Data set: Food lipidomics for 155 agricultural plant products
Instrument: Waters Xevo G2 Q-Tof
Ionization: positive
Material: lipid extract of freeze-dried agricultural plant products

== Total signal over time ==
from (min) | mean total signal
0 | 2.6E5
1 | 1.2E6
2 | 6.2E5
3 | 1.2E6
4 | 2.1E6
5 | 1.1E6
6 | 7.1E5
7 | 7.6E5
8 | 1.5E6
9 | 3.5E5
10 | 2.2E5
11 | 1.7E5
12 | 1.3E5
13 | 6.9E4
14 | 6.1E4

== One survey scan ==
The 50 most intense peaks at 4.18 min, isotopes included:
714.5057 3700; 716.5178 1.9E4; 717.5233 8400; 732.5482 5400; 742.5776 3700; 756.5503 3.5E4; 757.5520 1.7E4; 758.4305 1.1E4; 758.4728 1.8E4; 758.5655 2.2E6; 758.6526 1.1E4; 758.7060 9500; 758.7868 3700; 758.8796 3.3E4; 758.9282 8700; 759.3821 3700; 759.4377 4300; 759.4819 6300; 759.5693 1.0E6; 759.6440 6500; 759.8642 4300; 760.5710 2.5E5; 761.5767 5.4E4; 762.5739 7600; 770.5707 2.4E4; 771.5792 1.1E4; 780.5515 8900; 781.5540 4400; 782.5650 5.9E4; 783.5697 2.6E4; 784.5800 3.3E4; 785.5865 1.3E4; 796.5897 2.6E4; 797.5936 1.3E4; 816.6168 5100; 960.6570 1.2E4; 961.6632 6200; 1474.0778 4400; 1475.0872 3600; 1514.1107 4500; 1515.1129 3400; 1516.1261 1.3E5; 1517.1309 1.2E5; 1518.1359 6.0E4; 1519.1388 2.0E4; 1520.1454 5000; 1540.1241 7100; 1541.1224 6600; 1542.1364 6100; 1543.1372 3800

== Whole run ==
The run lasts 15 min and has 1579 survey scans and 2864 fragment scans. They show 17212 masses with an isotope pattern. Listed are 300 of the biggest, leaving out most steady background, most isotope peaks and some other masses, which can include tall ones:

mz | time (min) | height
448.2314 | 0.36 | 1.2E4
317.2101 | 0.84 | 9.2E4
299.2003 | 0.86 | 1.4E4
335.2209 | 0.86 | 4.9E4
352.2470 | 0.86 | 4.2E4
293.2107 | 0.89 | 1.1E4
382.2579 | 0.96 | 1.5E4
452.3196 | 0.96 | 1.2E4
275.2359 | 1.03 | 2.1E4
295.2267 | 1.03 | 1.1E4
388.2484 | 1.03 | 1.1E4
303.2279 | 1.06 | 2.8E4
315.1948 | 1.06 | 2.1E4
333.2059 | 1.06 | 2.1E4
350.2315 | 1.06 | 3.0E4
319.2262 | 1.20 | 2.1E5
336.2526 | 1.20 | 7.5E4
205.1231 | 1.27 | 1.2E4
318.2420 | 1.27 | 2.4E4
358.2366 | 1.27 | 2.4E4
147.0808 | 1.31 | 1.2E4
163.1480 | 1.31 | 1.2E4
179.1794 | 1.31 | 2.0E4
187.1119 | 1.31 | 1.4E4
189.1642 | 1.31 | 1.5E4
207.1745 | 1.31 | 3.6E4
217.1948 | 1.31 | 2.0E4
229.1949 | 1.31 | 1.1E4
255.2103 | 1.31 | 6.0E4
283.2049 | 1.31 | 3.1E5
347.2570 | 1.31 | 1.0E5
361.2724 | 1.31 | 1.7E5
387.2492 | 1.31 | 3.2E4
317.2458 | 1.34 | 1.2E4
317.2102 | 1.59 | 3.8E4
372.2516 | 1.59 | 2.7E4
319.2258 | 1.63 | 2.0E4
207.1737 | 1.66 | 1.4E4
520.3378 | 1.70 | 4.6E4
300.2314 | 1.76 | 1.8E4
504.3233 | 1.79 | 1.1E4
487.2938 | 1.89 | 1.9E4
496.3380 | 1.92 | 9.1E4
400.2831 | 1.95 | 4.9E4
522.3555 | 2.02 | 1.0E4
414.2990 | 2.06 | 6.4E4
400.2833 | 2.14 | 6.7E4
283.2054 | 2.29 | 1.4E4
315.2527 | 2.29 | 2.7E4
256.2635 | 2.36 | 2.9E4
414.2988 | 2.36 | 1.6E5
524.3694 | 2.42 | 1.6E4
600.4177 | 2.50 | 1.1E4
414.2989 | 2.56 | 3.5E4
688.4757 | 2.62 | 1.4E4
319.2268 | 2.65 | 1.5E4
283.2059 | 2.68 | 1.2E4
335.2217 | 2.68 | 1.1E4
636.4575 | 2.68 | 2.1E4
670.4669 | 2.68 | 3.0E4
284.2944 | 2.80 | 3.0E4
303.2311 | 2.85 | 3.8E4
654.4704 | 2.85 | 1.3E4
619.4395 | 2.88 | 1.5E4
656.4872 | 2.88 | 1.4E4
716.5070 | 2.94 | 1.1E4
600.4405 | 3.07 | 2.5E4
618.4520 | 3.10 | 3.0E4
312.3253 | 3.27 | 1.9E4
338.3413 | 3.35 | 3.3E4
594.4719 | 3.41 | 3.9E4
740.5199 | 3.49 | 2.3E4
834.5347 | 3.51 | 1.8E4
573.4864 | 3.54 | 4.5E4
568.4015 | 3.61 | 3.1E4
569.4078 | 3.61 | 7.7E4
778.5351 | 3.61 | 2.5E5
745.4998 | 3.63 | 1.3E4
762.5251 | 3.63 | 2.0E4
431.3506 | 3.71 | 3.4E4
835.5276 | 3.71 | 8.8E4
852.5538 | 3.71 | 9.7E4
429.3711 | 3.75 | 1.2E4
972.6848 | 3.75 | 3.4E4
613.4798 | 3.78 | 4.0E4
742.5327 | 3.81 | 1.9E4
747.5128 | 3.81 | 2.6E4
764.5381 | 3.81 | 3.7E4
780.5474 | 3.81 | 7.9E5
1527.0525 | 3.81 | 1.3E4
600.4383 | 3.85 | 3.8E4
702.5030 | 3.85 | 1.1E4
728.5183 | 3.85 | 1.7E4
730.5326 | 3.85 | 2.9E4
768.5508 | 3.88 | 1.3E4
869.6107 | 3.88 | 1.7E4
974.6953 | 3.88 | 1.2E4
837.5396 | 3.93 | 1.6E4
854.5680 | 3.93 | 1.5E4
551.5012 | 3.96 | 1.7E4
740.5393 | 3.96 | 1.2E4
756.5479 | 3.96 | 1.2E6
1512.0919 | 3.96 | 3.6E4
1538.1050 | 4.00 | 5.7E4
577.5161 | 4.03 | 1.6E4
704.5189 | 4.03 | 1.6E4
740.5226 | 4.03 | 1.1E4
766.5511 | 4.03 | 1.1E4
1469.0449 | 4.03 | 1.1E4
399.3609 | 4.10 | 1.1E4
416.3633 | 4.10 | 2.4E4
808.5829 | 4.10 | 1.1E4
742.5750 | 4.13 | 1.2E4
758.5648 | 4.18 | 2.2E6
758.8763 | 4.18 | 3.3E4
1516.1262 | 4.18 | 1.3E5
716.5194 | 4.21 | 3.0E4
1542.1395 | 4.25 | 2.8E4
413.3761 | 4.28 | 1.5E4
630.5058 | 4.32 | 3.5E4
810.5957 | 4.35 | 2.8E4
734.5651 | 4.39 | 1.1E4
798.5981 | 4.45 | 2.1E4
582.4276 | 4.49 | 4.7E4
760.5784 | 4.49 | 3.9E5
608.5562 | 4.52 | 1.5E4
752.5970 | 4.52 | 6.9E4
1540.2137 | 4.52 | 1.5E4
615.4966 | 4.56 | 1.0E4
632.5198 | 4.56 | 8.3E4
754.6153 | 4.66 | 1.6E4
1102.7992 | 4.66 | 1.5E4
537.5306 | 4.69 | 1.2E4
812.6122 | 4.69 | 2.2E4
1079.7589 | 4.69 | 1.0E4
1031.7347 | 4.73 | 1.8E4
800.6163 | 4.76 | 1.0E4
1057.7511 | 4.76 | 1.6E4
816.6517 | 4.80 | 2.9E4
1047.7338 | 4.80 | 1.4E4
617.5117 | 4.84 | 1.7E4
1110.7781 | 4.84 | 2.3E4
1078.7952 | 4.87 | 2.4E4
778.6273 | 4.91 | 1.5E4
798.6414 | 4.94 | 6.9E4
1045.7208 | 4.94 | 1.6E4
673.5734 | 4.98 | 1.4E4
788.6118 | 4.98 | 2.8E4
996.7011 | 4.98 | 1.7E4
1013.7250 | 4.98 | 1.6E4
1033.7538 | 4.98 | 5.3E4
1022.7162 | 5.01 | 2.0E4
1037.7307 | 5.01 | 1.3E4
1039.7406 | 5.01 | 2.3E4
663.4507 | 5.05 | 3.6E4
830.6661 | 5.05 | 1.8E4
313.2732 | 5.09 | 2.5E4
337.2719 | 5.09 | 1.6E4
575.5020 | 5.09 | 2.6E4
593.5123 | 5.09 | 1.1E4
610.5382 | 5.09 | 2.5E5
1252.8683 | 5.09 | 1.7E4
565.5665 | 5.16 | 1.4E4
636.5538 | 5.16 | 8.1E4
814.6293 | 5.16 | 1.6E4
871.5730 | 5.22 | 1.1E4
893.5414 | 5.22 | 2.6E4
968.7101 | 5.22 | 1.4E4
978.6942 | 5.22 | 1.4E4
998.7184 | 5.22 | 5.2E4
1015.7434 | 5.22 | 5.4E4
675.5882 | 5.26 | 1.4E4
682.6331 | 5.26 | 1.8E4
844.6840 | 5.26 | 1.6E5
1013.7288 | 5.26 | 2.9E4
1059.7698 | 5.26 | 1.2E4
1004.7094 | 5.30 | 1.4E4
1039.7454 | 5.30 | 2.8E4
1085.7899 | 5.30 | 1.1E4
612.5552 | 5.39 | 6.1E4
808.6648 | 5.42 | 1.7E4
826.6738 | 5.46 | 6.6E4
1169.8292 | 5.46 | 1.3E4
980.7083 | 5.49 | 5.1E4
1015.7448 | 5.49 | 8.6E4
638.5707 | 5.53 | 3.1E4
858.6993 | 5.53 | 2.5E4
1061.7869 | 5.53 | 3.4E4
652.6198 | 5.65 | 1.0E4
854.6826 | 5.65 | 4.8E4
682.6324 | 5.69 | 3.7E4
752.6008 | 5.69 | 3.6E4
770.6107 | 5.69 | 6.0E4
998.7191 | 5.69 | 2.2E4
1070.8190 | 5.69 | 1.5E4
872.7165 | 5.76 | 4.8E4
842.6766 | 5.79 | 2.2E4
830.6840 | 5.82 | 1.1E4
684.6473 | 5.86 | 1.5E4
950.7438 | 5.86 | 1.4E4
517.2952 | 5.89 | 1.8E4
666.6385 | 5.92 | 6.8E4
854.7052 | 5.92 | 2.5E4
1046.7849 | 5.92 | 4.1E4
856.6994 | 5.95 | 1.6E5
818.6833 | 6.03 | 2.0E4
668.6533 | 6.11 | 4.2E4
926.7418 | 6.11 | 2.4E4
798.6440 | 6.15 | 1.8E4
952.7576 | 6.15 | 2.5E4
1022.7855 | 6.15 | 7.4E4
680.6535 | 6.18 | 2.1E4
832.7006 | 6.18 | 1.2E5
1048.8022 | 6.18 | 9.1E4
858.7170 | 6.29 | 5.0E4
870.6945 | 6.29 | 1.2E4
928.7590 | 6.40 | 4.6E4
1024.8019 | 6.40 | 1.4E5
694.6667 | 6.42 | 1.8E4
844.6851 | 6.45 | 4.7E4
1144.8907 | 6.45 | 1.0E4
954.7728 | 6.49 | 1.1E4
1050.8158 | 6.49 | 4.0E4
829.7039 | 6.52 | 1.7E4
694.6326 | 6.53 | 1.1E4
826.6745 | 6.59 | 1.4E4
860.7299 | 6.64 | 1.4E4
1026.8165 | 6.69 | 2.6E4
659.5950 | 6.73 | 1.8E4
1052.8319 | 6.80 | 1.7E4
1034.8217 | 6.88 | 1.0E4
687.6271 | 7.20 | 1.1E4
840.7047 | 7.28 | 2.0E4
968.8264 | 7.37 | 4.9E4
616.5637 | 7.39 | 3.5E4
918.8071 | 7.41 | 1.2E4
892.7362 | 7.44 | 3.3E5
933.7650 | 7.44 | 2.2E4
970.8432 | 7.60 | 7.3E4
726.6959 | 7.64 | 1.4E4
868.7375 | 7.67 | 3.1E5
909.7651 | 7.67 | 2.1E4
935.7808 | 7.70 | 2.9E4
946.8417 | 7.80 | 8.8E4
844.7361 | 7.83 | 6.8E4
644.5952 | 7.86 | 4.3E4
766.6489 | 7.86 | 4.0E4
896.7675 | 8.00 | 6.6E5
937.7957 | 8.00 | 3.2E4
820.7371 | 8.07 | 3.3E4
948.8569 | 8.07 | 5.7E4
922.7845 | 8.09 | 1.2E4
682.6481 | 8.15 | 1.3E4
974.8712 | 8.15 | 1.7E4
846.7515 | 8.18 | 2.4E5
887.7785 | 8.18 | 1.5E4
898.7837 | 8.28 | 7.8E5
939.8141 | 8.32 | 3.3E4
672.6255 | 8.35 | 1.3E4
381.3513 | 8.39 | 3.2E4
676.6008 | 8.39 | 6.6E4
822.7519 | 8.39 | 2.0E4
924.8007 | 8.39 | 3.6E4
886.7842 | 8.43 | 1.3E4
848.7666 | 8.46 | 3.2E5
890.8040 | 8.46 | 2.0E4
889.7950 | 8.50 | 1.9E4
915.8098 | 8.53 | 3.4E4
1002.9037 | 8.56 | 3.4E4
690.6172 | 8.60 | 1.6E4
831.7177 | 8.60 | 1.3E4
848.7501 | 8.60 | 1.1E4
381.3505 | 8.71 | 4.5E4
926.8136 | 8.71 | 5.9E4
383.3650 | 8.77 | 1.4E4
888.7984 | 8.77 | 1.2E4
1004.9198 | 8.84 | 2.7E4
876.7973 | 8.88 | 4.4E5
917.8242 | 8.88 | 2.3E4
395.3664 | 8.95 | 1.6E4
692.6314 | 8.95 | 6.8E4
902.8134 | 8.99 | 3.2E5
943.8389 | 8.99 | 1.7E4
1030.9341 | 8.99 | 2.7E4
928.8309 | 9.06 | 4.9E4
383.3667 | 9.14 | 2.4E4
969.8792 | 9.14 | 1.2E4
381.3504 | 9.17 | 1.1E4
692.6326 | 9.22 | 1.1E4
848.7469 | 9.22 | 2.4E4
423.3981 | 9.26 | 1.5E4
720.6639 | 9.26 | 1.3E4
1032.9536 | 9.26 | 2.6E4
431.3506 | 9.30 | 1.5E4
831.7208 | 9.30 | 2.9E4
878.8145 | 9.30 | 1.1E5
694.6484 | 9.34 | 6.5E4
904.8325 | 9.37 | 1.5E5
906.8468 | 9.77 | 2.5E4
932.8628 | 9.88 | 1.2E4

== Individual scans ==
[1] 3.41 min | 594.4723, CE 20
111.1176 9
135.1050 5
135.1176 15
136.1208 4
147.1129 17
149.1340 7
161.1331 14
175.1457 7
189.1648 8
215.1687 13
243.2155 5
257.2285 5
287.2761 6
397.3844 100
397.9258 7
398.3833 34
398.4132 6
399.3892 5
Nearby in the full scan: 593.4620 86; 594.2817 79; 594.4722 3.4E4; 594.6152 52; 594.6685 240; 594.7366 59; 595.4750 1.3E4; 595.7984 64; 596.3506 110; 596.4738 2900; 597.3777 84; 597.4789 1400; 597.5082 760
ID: [M+NH4]+ of C35H60O6; probably Daucosterol, CCC(CCC(C)C1CCC2C3CC=C4CC(OC5OC(CO)C(O)C(O)C5O)CCC4(C)C3CCC12C)C(C)C or a near isomer. Class: Steroids and steroid derivatives.
Peak formulas, by exact mass:
  397.3844: C29H49+
  189.1648: C14H21+
  161.1331: C12H17+
  135.1176: C10H15+
  111.1176: C8H15+
Structure candidates for C35H60O6 [M+NH4]+, most likely first:
  Daucosterol, CCC(CCC(C)C1CCC2C3CC=C4CC(OC5OC(CO)C(O)C(O)C5O)CCC4(C)C3CCC12C)C(C)C, p=0.26
  CCC(CCC(C)C1CCC2C3CC=C4CC(OC5OC(O)C(O)C(O)C5CO)CCC4(C)C3CCC12C)C(C)C, p=0.05
  none of these, p=0.69

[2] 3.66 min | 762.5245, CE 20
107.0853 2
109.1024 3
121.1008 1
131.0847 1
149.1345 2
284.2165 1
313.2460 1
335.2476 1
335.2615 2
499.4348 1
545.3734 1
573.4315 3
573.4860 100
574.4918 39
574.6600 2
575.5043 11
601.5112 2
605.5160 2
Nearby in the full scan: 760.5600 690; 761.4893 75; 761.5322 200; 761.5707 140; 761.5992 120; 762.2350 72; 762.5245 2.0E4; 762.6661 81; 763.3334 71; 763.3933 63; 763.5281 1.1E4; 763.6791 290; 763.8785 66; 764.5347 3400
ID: phosphatidylglycerol (or its isomer BMP); PG 34:3; C40H73O10P; [M+NH4]+.
Peak formulas, by exact mass:
  575.5043: C37H67O4+
  573.4860: C37H65O4+

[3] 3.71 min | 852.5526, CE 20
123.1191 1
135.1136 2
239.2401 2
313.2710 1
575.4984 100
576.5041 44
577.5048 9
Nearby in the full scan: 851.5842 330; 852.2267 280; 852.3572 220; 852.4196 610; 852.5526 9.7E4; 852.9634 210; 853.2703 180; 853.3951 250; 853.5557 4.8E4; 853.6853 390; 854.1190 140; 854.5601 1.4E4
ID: PI 34:2, C43H79O13P, [M+NH4]+; phosphatidylinositol by its class-specific fragments.

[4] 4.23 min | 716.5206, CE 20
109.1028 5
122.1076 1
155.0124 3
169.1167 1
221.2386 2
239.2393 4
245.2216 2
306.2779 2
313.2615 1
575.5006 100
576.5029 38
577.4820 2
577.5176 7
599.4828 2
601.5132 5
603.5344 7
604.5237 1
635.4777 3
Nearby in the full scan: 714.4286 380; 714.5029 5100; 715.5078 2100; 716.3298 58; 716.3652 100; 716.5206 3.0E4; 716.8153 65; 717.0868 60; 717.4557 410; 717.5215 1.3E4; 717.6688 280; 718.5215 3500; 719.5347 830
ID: [M+H]+ of PE 34:2, C39H74NO8P (rule-based lipid annotation).
Peak formulas, by exact mass:
  577.5176: C37H69O4+
  575.5006: C37H67O4+

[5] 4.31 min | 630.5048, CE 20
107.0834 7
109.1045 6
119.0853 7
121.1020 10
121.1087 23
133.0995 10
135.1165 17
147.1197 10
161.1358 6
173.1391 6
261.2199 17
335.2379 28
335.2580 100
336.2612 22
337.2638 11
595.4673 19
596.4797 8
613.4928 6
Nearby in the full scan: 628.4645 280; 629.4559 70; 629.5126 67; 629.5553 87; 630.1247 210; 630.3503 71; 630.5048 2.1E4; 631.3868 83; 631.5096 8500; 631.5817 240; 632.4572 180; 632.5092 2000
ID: [M+NH4]+ of DG 18:3_18:3, C39H64O5 (rule-based lipid annotation). Chain lengths come from the fragments; sn-positions and double-bond positions are open.
Peak formulas, by exact mass:
  335.2580: C21H35O3+
  335.2379: C24H31O+
  261.2199: C18H29O+
  135.1165: C10H15+
  121.1020: C9H13+
  119.0853: C9H11+

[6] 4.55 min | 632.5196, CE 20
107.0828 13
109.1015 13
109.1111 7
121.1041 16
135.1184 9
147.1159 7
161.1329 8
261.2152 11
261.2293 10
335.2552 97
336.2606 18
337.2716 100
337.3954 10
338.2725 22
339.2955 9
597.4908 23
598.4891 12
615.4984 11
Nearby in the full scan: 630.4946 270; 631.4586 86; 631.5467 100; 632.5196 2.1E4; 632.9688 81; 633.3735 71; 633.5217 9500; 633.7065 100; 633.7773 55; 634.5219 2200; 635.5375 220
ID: Level 3: DG 18:2_18:3 | C39H66O5 | [M+NH4]+.
Peak formulas, by exact mass:
  615.4984: C39H67O5+
  597.4908: C39H65O4+
  161.1329: C12H17+
  147.1159: C11H15+
  109.1015: C8H13+

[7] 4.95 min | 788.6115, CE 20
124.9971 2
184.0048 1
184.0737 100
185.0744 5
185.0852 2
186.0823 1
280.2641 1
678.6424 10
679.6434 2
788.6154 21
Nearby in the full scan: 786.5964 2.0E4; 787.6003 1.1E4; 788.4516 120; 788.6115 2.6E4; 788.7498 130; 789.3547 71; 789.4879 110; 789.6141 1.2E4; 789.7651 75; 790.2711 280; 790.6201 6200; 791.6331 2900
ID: PC 36:1, C44H86NO8P, [M+H]+; phosphatidylcholine by its class-specific fragments.
Peak formulas, by exact mass:
  788.6154: precursor
  678.6424: C43H84NO4+
  184.0737: C5H15NO4P+

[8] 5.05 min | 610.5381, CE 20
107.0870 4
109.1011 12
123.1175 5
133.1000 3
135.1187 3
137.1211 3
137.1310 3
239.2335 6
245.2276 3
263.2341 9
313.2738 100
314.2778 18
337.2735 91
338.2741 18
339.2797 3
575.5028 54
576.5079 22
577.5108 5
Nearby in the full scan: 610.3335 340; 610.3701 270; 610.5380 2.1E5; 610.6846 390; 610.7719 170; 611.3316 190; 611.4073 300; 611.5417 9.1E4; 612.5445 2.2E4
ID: Fragments are those of a diacylglycerol. Mass fits DG 16:0_18:2, C37H68O5, as [M+NH4]+.
Peak formulas, by exact mass:
  575.5028: C37H67O4+
  337.2735: C21H37O3+
  313.2738: C19H37O3+
  123.1175: C9H15+
  109.1011: C8H13+

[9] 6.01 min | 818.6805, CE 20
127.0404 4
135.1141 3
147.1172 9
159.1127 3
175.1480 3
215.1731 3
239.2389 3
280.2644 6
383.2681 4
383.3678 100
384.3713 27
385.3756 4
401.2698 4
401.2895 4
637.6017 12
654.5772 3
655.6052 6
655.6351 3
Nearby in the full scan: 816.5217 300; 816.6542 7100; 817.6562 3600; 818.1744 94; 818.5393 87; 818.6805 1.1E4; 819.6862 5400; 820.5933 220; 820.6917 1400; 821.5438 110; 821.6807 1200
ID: Tentative: Glucopyranoside, (3beta,24R)-ergost-5-en-3-yl, 6-hexadecanoate (C50H88O7, [M+NH4]+), CCCCCCCCCCCCCCCC(=O)OCC1OC(OC2CCC3(C)C(=CCC4C3CCC3(C)C(C(C)CCC(C)C(C)C)CCC43)C2)C(O)C(O)C1O, or a close isomer. Chain, branch and double-bond positions are not determined.
Peak formulas, by exact mass:
  401.2895: C22H41O6+
  383.3678: C28H47+
  175.1480: C13H19+
  147.1172: C11H15+

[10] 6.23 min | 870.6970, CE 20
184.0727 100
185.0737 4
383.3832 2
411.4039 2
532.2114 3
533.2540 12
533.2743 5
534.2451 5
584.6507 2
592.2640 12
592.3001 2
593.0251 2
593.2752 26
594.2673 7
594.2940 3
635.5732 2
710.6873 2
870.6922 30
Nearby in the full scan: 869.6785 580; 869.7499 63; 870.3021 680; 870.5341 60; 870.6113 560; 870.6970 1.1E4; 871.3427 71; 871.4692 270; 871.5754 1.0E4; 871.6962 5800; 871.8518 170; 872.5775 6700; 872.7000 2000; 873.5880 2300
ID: Lipid PC 42:2 (C50H96NO8P, [M+H]+); chains and positions are not fixed.
Peak formulas, by exact mass:
  870.6922: precursor
  184.0727: C5H15NO4P+

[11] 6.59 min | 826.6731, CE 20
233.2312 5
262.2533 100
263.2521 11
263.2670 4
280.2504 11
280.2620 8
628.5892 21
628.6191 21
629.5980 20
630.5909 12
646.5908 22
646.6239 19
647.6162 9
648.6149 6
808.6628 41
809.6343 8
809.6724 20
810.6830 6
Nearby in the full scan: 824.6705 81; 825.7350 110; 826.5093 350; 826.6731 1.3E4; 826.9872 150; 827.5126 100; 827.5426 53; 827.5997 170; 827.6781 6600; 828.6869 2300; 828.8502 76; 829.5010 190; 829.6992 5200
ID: Likely the lipid HexCer 42:2;O3 (C48H91NO9, [M+H]+).
Peak formulas, by exact mass:
  809.6724: C48H91NO8+•
  808.6628: C48H90NO8+
  647.6162: C46H79O+
  646.5908: C45H76NO+
  630.5909: C42H78O3+•
  628.6191: C43H80O2+•
  628.5892: C38H78NO5+
  280.2620: C18H34NO+
  262.2533: C18H32N+

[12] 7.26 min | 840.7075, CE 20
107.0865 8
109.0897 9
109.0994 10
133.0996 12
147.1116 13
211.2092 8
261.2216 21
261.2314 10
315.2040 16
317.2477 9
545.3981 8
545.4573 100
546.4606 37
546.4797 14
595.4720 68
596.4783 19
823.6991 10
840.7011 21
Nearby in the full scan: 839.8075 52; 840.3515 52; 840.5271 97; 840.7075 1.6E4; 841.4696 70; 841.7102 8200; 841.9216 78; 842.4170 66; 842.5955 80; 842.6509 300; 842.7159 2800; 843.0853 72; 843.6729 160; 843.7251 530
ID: Lipid: TG 50:6 (C53H90O6, [M+NH4]+).
Peak formulas, by exact mass:
  840.7011: precursor
  595.4720: C39H63O4+
  546.4797: C39H62O+•
  545.4573: C35H61O4+
  317.2477: C21H33O2+
  261.2216: C18H29O+

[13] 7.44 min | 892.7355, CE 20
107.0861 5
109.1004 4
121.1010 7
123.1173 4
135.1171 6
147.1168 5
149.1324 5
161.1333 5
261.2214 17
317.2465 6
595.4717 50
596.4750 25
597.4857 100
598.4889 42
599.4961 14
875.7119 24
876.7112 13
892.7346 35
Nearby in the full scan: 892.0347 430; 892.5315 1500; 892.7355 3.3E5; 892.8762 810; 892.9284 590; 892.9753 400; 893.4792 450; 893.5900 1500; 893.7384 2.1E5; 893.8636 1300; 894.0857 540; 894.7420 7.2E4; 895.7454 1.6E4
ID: Lipid: TG 54:8 (C57H94O6, [M+NH4]+).
Peak formulas, by exact mass:
  892.7346: precursor
  876.7112: C56H94NO6+
  875.7119: C57H95O6+
  597.4857: C39H65O4+
  595.4717: C39H63O4+
  317.2465: C21H33O2+
  261.2214: C18H29O+
  161.1333: C12H17+
  149.1324: C11H17+
  147.1168: C11H15+
  135.1171: C10H15+
  123.1173: C9H15+
  121.1010: C9H13+
  109.1004: C8H13+
  107.0861: C8H11+

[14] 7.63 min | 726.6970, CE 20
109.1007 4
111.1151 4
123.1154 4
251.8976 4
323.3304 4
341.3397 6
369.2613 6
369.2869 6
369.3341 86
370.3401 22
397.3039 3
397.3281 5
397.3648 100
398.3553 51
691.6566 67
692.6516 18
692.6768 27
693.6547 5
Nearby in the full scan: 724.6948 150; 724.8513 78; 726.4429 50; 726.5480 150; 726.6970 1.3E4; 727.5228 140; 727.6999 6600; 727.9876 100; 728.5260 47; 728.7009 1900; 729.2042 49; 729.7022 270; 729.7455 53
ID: Fragments are those of a diacylglycerol. Mass fits DG 20:0_22:0, C45H88O5, as [M+NH4]+.
Peak formulas, by exact mass:
  692.6516: C44H86NO4+
  691.6566: C45H87O4+
  398.3553: C28H46O+•
  341.3397: C22H45O2+
  109.1007: C8H13+

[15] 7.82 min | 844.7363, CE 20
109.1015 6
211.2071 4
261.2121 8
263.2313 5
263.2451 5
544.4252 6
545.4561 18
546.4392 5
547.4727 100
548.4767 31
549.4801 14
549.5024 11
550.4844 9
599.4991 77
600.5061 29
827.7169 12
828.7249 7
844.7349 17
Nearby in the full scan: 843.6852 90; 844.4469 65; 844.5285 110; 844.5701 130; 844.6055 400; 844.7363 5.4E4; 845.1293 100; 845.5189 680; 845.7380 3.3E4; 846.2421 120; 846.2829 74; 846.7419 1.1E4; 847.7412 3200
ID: Lipid: TG 50:4 (C53H94O6, [M+NH4]+). Only the total of carbons and double bonds is known.
Peak formulas, by exact mass:
  844.7349: precursor
  827.7169: C53H95O6+
  550.4844: C34H64NO4+
  547.4727: C35H63O4+
  545.4561: C35H61O4+
  109.1015: C8H13+

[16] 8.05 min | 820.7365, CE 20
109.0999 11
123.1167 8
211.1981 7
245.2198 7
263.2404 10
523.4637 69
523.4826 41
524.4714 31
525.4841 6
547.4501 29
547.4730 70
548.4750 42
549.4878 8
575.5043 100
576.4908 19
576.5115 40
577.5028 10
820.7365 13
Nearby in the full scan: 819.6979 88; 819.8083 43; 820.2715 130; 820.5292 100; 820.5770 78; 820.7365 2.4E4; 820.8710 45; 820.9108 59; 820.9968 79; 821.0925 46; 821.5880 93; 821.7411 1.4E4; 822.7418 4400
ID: [M+NH4]+ of TG 48:2, C51H94O6 (rule-based lipid annotation).
Peak formulas, by exact mass:
  820.7365: precursor
  576.5115: C37H68O4+•
  575.5043: C37H67O4+
  549.4878: C35H65O4+
  547.4730: C35H63O4+
  123.1167: C9H15+

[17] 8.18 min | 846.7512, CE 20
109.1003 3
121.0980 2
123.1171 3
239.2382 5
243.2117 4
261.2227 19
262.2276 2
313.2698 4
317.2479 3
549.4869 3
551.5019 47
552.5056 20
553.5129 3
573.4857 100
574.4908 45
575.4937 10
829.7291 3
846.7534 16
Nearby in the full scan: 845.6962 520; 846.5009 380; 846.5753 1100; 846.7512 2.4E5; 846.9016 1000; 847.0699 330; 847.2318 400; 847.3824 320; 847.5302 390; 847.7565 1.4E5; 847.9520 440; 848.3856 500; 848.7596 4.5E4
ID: triacylglycerol; TG 50:3; C53H96O6; [M+NH4]+.
Peak formulas, by exact mass:
  846.7534: precursor
  573.4857: C37H65O4+
  551.5019: C35H67O4+
  261.2227: C18H29O+
  243.2117: C18H27+
  239.2382: C16H31O+

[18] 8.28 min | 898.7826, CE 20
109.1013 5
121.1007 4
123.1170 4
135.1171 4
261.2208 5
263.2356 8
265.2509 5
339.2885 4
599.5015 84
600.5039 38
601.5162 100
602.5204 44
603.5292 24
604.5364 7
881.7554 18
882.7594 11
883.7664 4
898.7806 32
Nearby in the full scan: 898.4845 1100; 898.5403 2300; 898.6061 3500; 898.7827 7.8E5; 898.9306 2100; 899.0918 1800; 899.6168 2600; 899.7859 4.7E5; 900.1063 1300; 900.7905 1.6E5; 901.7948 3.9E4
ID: triacylglycerol; TG 54:5; C57H100O6; [M+NH4]+. Only the total of carbons and double bonds is known.
Peak formulas, by exact mass:
  898.7806: precursor
  882.7594: C56H100NO6+
  881.7554: C57H101O6+
  601.5162: C39H69O4+
  599.5015: C39H67O4+
  339.2885: C21H39O3+
  263.2356: C18H31O+
  261.2208: C18H29O+
  121.1007: C9H13+
  109.1013: C8H13+

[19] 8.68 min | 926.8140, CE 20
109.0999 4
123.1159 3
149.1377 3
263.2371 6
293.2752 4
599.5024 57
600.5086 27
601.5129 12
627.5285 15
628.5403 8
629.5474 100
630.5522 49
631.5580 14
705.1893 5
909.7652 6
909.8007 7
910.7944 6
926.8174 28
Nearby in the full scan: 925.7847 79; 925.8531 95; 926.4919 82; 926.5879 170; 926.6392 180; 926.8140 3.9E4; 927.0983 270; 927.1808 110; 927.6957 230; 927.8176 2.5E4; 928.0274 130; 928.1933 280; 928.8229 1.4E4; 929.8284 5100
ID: Level 3: TG 56:5 | C59H104O6 | [M+NH4]+.
Peak formulas, by exact mass:
  926.8174: precursor
  629.5474: C41H73O4+
  599.5024: C39H67O4+
  263.2371: C18H31O+

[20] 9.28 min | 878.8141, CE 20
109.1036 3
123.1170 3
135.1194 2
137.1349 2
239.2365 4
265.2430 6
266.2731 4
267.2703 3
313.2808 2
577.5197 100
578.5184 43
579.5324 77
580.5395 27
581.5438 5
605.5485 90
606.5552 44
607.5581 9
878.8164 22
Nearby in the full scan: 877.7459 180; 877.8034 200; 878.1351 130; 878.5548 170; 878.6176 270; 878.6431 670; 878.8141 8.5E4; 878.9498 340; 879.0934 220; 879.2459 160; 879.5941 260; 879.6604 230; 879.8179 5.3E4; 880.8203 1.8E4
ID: triacylglycerol; TG 52:1; C55H104O6; [M+NH4]+.
Peak formulas, by exact mass:
  878.8164: precursor
  605.5485: C39H73O4+
  579.5324: C37H71O4+
  577.5197: C37H69O4+
  239.2365: C16H31O+

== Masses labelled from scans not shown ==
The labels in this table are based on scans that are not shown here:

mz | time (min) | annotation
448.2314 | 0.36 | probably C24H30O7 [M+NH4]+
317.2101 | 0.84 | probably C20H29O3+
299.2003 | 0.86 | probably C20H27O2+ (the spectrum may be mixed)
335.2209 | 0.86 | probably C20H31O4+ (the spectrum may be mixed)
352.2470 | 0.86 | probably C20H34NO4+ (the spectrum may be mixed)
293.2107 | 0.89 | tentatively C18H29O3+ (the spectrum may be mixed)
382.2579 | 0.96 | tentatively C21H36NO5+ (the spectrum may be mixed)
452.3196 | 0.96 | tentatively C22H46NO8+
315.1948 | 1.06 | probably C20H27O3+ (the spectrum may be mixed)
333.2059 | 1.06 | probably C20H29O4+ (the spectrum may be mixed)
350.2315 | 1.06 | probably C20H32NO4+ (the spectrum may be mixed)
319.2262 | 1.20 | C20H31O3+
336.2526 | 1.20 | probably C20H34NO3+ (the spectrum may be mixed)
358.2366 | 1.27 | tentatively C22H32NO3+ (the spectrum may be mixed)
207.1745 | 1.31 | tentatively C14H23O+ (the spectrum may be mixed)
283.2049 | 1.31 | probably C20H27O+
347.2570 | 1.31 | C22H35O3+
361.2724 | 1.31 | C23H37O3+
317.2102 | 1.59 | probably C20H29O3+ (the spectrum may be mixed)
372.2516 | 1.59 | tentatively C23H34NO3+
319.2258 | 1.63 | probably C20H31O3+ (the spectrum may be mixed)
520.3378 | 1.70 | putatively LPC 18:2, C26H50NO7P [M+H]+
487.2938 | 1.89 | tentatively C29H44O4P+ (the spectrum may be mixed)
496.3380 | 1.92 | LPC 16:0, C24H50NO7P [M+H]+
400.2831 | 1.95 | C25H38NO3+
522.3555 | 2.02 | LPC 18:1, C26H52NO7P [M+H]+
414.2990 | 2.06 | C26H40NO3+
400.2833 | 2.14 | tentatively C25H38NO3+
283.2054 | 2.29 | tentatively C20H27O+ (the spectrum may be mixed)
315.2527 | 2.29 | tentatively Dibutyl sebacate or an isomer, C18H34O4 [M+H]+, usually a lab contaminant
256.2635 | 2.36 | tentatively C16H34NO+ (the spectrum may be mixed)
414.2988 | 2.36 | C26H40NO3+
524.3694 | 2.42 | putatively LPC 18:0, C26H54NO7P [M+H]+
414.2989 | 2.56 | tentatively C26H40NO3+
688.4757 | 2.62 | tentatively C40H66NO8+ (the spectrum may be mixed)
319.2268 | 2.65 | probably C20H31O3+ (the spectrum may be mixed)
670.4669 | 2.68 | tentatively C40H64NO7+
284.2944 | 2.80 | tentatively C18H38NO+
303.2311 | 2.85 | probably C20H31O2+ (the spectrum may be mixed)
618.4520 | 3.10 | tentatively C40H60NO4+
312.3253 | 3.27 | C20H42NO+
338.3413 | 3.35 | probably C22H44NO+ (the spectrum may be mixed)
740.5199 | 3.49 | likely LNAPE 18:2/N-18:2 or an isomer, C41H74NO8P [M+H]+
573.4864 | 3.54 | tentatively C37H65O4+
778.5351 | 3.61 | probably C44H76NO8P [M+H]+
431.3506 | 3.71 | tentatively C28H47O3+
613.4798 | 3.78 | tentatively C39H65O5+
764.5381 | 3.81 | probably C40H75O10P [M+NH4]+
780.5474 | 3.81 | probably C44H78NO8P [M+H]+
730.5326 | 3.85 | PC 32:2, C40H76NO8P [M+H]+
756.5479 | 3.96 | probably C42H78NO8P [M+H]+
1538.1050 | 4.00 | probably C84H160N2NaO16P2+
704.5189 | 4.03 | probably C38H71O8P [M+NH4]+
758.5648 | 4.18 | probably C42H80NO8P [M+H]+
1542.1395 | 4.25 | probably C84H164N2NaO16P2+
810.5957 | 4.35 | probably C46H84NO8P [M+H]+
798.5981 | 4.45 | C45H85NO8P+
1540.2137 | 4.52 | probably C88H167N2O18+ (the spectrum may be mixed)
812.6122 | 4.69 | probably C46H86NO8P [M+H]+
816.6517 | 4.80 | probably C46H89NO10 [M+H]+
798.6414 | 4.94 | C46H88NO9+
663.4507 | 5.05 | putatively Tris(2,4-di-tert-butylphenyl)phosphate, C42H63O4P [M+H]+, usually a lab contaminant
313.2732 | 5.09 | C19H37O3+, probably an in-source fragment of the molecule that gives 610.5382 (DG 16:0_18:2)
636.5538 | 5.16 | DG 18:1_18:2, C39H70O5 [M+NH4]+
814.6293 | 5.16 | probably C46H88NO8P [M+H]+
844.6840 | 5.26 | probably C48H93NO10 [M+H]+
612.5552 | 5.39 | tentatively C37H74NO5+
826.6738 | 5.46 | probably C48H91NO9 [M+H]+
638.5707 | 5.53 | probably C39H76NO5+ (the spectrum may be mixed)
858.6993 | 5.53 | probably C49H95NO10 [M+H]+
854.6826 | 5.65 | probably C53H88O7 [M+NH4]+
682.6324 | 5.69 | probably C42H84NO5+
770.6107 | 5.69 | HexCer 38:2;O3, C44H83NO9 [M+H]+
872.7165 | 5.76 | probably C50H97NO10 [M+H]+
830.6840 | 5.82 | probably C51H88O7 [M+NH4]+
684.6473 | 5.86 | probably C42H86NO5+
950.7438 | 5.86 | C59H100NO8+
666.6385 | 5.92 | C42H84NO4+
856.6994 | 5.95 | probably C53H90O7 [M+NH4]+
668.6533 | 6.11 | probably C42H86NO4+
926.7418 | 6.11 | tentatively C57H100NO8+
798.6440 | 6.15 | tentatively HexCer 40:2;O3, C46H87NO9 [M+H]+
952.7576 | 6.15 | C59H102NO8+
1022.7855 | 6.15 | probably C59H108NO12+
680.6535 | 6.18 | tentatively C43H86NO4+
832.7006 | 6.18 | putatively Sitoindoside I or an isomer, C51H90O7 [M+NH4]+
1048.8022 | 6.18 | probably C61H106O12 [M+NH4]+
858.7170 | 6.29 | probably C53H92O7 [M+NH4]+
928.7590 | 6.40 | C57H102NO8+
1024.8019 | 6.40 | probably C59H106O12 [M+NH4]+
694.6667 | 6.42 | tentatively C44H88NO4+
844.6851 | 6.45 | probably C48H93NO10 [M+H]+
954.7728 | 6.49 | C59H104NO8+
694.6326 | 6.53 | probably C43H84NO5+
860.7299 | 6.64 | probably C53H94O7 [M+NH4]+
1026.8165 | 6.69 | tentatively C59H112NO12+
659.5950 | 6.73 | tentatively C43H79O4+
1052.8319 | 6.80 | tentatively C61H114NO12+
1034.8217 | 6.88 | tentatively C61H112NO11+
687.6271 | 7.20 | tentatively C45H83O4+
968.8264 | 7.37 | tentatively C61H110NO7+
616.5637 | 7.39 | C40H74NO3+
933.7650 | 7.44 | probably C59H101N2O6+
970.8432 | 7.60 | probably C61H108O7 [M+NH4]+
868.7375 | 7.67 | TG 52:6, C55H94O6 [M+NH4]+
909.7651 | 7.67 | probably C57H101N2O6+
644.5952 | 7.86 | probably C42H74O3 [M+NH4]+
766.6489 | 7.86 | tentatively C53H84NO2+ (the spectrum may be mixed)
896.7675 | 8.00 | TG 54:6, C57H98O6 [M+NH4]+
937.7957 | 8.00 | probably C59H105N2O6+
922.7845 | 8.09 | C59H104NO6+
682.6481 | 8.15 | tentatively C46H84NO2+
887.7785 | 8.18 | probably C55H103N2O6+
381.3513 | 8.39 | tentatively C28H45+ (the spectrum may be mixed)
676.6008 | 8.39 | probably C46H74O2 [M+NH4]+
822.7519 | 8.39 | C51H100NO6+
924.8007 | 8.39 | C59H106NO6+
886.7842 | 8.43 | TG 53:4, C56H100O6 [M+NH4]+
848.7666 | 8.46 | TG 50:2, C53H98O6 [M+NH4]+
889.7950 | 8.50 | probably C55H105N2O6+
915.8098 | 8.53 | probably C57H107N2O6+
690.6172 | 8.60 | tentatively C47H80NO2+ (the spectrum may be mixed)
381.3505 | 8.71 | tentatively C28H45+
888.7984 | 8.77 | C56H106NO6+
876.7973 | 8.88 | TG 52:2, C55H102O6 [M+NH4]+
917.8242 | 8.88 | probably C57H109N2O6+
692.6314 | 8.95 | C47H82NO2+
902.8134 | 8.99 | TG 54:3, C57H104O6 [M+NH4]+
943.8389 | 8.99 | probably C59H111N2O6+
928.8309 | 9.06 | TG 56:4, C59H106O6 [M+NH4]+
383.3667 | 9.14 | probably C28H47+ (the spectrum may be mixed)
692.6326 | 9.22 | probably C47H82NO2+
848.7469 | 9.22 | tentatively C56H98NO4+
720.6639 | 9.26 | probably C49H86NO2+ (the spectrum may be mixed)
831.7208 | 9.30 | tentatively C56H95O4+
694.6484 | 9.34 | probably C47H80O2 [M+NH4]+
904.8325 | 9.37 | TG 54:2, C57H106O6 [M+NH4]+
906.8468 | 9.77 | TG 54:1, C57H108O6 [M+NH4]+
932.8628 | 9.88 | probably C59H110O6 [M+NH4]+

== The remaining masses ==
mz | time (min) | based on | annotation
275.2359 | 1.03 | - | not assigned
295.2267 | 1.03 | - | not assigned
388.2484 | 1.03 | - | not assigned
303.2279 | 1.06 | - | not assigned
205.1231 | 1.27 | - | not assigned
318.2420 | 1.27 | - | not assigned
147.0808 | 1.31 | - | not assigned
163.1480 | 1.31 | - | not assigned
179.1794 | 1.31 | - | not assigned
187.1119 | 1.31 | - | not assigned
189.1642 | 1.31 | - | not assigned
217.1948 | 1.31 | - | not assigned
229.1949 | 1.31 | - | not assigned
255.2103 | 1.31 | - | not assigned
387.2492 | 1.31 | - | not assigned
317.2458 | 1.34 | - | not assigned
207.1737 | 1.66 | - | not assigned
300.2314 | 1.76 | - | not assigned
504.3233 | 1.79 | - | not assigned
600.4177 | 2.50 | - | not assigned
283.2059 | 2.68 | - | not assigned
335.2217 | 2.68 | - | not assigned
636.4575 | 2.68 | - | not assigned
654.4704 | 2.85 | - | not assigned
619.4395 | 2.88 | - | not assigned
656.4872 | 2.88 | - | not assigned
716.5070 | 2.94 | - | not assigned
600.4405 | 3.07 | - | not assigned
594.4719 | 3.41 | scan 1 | likely Daucosterol or an isomer, C35H60O6 [M+NH4]+
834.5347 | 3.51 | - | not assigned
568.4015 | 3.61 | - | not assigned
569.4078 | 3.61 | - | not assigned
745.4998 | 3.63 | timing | probably [M+H]+ of the molecule that gives 762.5251 (PG 34:3 or its isomer BMP)
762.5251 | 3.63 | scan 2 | PG 34:3 or its isomer BMP, C40H73O10P [M+NH4]+
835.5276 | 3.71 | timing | probably [M+H]+ of the molecule that gives 852.5538 (PI 34:2)
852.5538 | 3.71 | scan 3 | PI 34:2, C43H79O13P [M+NH4]+
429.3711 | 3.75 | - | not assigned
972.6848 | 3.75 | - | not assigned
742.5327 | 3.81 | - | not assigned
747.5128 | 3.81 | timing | probably [M+H]+ of the molecule that gives 764.5381 (C40H75O10P)
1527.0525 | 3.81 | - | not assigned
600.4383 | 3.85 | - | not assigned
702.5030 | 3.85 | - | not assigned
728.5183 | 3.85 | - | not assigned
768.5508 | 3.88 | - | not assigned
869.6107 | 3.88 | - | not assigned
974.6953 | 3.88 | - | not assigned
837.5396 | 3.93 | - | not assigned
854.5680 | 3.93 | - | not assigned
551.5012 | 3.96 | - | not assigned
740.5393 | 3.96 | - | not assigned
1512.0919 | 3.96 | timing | probably [2M+H]+ of the molecule that gives 756.5479 (C42H78NO8P)
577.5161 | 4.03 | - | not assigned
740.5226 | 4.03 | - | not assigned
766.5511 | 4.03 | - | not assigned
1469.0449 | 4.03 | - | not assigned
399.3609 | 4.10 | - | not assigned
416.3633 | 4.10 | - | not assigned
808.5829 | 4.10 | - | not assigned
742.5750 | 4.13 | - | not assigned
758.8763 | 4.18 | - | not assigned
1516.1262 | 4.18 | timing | probably [2M+H]+ of the molecule that gives 758.5648 (C42H80NO8P)
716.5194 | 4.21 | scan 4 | PE 34:2, C39H74NO8P [M+H]+
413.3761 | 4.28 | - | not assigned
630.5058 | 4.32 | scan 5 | DG 18:3_18:3, C39H64O5 [M+NH4]+
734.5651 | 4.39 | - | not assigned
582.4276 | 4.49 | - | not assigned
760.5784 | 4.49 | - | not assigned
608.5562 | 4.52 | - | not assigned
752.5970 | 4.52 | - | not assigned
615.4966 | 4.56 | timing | probably an in-source fragment of the molecule that gives 632.5198 (DG 18:2_18:3)
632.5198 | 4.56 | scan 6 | DG 18:2_18:3, C39H66O5 [M+NH4]+
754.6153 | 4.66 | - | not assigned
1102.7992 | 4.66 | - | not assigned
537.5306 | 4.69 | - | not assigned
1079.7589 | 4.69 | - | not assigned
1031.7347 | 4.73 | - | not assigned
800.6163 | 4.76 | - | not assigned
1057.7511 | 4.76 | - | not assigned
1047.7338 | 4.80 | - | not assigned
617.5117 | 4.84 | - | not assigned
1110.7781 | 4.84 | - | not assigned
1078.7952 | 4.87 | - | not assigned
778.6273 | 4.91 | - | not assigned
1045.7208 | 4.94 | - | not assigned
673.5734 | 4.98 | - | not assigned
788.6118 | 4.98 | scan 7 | PC 36:1, C44H86NO8P [M+H]+
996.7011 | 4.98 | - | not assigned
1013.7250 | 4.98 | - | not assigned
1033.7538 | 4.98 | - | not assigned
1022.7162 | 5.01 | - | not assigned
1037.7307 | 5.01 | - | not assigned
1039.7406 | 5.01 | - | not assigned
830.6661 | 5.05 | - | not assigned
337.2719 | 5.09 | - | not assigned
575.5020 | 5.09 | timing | probably [M+H-H2O]+ of the molecule that gives 610.5382 (DG 16:0_18:2)
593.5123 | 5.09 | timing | probably [M+H]+ of the molecule that gives 610.5382 (DG 16:0_18:2)
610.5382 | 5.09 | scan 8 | DG 16:0_18:2, C37H68O5 [M+NH4]+
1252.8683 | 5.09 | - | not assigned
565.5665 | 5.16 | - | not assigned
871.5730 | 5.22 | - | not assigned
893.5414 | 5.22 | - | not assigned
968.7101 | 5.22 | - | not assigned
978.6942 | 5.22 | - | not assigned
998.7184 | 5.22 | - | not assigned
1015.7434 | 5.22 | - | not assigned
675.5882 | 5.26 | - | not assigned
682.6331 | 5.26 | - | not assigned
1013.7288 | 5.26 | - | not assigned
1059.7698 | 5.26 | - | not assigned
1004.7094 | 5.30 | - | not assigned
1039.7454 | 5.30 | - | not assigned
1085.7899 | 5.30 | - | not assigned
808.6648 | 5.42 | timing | probably [M+H-H2O]+ of the molecule that gives 826.6738 (C48H91NO9)
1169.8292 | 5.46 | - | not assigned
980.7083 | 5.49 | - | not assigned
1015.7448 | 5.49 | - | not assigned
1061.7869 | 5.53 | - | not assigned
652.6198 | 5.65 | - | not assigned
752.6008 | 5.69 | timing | probably [M+H-H2O]+ of the molecule that gives 770.6107 (HexCer 38:2;O3)
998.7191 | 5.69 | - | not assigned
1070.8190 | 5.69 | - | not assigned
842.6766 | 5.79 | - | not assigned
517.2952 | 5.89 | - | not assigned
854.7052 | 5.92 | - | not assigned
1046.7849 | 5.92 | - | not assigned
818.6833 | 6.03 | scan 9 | tentatively Glucopyranoside, (3beta,24R)-ergost-5-en-3-yl, 6-hexadecanoate or an isomer, C50H88O7 [M+NH4]+
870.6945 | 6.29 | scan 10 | PC 42:2, C50H96NO8P [M+H]+
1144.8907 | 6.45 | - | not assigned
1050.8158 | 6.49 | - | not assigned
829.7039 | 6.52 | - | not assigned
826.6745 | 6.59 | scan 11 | likely HexCer 42:2;O3, C48H91NO9 [M+H]+
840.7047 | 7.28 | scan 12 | TG 50:6, C53H90O6 [M+NH4]+
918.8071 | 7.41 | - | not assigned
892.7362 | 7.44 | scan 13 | TG 54:8, C57H94O6 [M+NH4]+
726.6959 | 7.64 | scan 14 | DG 20:0_22:0, C45H88O5 [M+NH4]+
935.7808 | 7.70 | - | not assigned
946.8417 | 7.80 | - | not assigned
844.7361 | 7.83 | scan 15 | TG 50:4, C53H94O6 [M+NH4]+
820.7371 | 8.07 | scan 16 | TG 48:2, C51H94O6 [M+NH4]+
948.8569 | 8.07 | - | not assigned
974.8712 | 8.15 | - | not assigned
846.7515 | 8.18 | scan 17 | TG 50:3, C53H96O6 [M+NH4]+
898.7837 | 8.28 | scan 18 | TG 54:5, C57H100O6 [M+NH4]+
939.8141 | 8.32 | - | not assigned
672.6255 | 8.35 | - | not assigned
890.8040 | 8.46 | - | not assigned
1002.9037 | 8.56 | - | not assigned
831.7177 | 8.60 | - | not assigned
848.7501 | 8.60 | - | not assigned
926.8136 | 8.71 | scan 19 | TG 56:5, C59H104O6 [M+NH4]+
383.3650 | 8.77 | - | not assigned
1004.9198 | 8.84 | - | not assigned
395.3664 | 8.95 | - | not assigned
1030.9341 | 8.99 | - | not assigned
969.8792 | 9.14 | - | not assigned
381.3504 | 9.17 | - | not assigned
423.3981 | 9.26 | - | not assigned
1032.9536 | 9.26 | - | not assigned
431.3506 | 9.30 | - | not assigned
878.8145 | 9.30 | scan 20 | TG 52:1, C55H104O6 [M+NH4]+

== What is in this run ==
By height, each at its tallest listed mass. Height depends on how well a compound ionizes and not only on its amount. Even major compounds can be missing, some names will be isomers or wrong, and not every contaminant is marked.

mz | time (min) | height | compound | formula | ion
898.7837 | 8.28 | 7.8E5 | TG 54:5 | C57H100O6 | [M+NH4]+
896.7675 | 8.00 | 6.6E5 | TG 54:6 | C57H98O6 | [M+NH4]+
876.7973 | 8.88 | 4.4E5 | TG 52:2 | C55H102O6 | [M+NH4]+
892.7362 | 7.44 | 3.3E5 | TG 54:8 | C57H94O6 | [M+NH4]+
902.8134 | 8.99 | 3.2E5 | TG 54:3 | C57H104O6 | [M+NH4]+
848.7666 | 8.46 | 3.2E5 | TG 50:2 | C53H98O6 | [M+NH4]+
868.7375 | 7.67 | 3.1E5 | TG 52:6 | C55H94O6 | [M+NH4]+
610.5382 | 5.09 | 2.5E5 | DG 16:0_18:2 | C37H68O5 | [M+NH4]+
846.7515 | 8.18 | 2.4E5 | TG 50:3 | C53H96O6 | [M+NH4]+
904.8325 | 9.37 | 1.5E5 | TG 54:2 | C57H106O6 | [M+NH4]+
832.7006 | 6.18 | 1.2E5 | putatively Sitoindoside I or an isomer | C51H90O7 | [M+NH4]+
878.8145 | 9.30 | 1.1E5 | TG 52:1 | C55H104O6 | [M+NH4]+
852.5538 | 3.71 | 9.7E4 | PI 34:2 | C43H79O13P | [M+NH4]+
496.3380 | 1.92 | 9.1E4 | LPC 16:0 | C24H50NO7P | [M+H]+
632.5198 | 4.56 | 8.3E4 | DG 18:2_18:3 | C39H66O5 | [M+NH4]+
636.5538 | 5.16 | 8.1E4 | DG 18:1_18:2 | C39H70O5 | [M+NH4]+
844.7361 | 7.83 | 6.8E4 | TG 50:4 | C53H94O6 | [M+NH4]+
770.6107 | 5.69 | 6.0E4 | HexCer 38:2;O3 | C44H83NO9 | [M+H]+
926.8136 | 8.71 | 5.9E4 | TG 56:5 | C59H104O6 | [M+NH4]+
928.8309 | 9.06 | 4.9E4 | TG 56:4 | C59H106O6 | [M+NH4]+
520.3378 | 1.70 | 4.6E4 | putatively LPC 18:2 | C26H50NO7P | [M+H]+
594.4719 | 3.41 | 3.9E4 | likely Daucosterol or an isomer | C35H60O6 | [M+NH4]+
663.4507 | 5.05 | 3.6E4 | putatively Tris(2,4-di-tert-butylphenyl)phosphate, usually a lab contaminant | C42H63O4P | [M+H]+
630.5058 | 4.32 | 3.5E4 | DG 18:3_18:3 | C39H64O5 | [M+NH4]+
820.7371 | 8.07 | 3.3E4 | TG 48:2 | C51H94O6 | [M+NH4]+
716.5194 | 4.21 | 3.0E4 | PE 34:2 | C39H74NO8P | [M+H]+
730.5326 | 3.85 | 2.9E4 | PC 32:2 | C40H76NO8P | [M+H]+
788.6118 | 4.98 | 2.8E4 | PC 36:1 | C44H86NO8P | [M+H]+
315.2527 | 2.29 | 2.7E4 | tentatively Dibutyl sebacate or an isomer, usually a lab contaminant | C18H34O4 | [M+H]+
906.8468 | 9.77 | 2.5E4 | TG 54:1 | C57H108O6 | [M+NH4]+
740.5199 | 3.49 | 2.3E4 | likely LNAPE 18:2/N-18:2 or an isomer | C41H74NO8P | [M+H]+
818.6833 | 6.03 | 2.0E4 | tentatively Glucopyranoside, (3beta,24R)-ergost-5-en-3-yl, 6-hexadecanoate or an isomer | C50H88O7 | [M+NH4]+
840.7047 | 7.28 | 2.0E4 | TG 50:6 | C53H90O6 | [M+NH4]+
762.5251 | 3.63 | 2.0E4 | PG 34:3 or its isomer BMP | C40H73O10P | [M+NH4]+
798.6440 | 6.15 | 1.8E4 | tentatively HexCer 40:2;O3 | C46H87NO9 | [M+H]+
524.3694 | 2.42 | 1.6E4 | putatively LPC 18:0 | C26H54NO7P | [M+H]+
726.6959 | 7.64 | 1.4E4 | DG 20:0_22:0 | C45H88O5 | [M+NH4]+
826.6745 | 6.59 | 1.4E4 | likely HexCer 42:2;O3 | C48H91NO9 | [M+H]+
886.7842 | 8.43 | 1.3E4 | TG 53:4 | C56H100O6 | [M+NH4]+
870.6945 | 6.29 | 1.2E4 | PC 42:2 | C50H96NO8P | [M+H]+
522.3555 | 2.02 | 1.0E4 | LPC 18:1 | C26H52NO7P | [M+H]+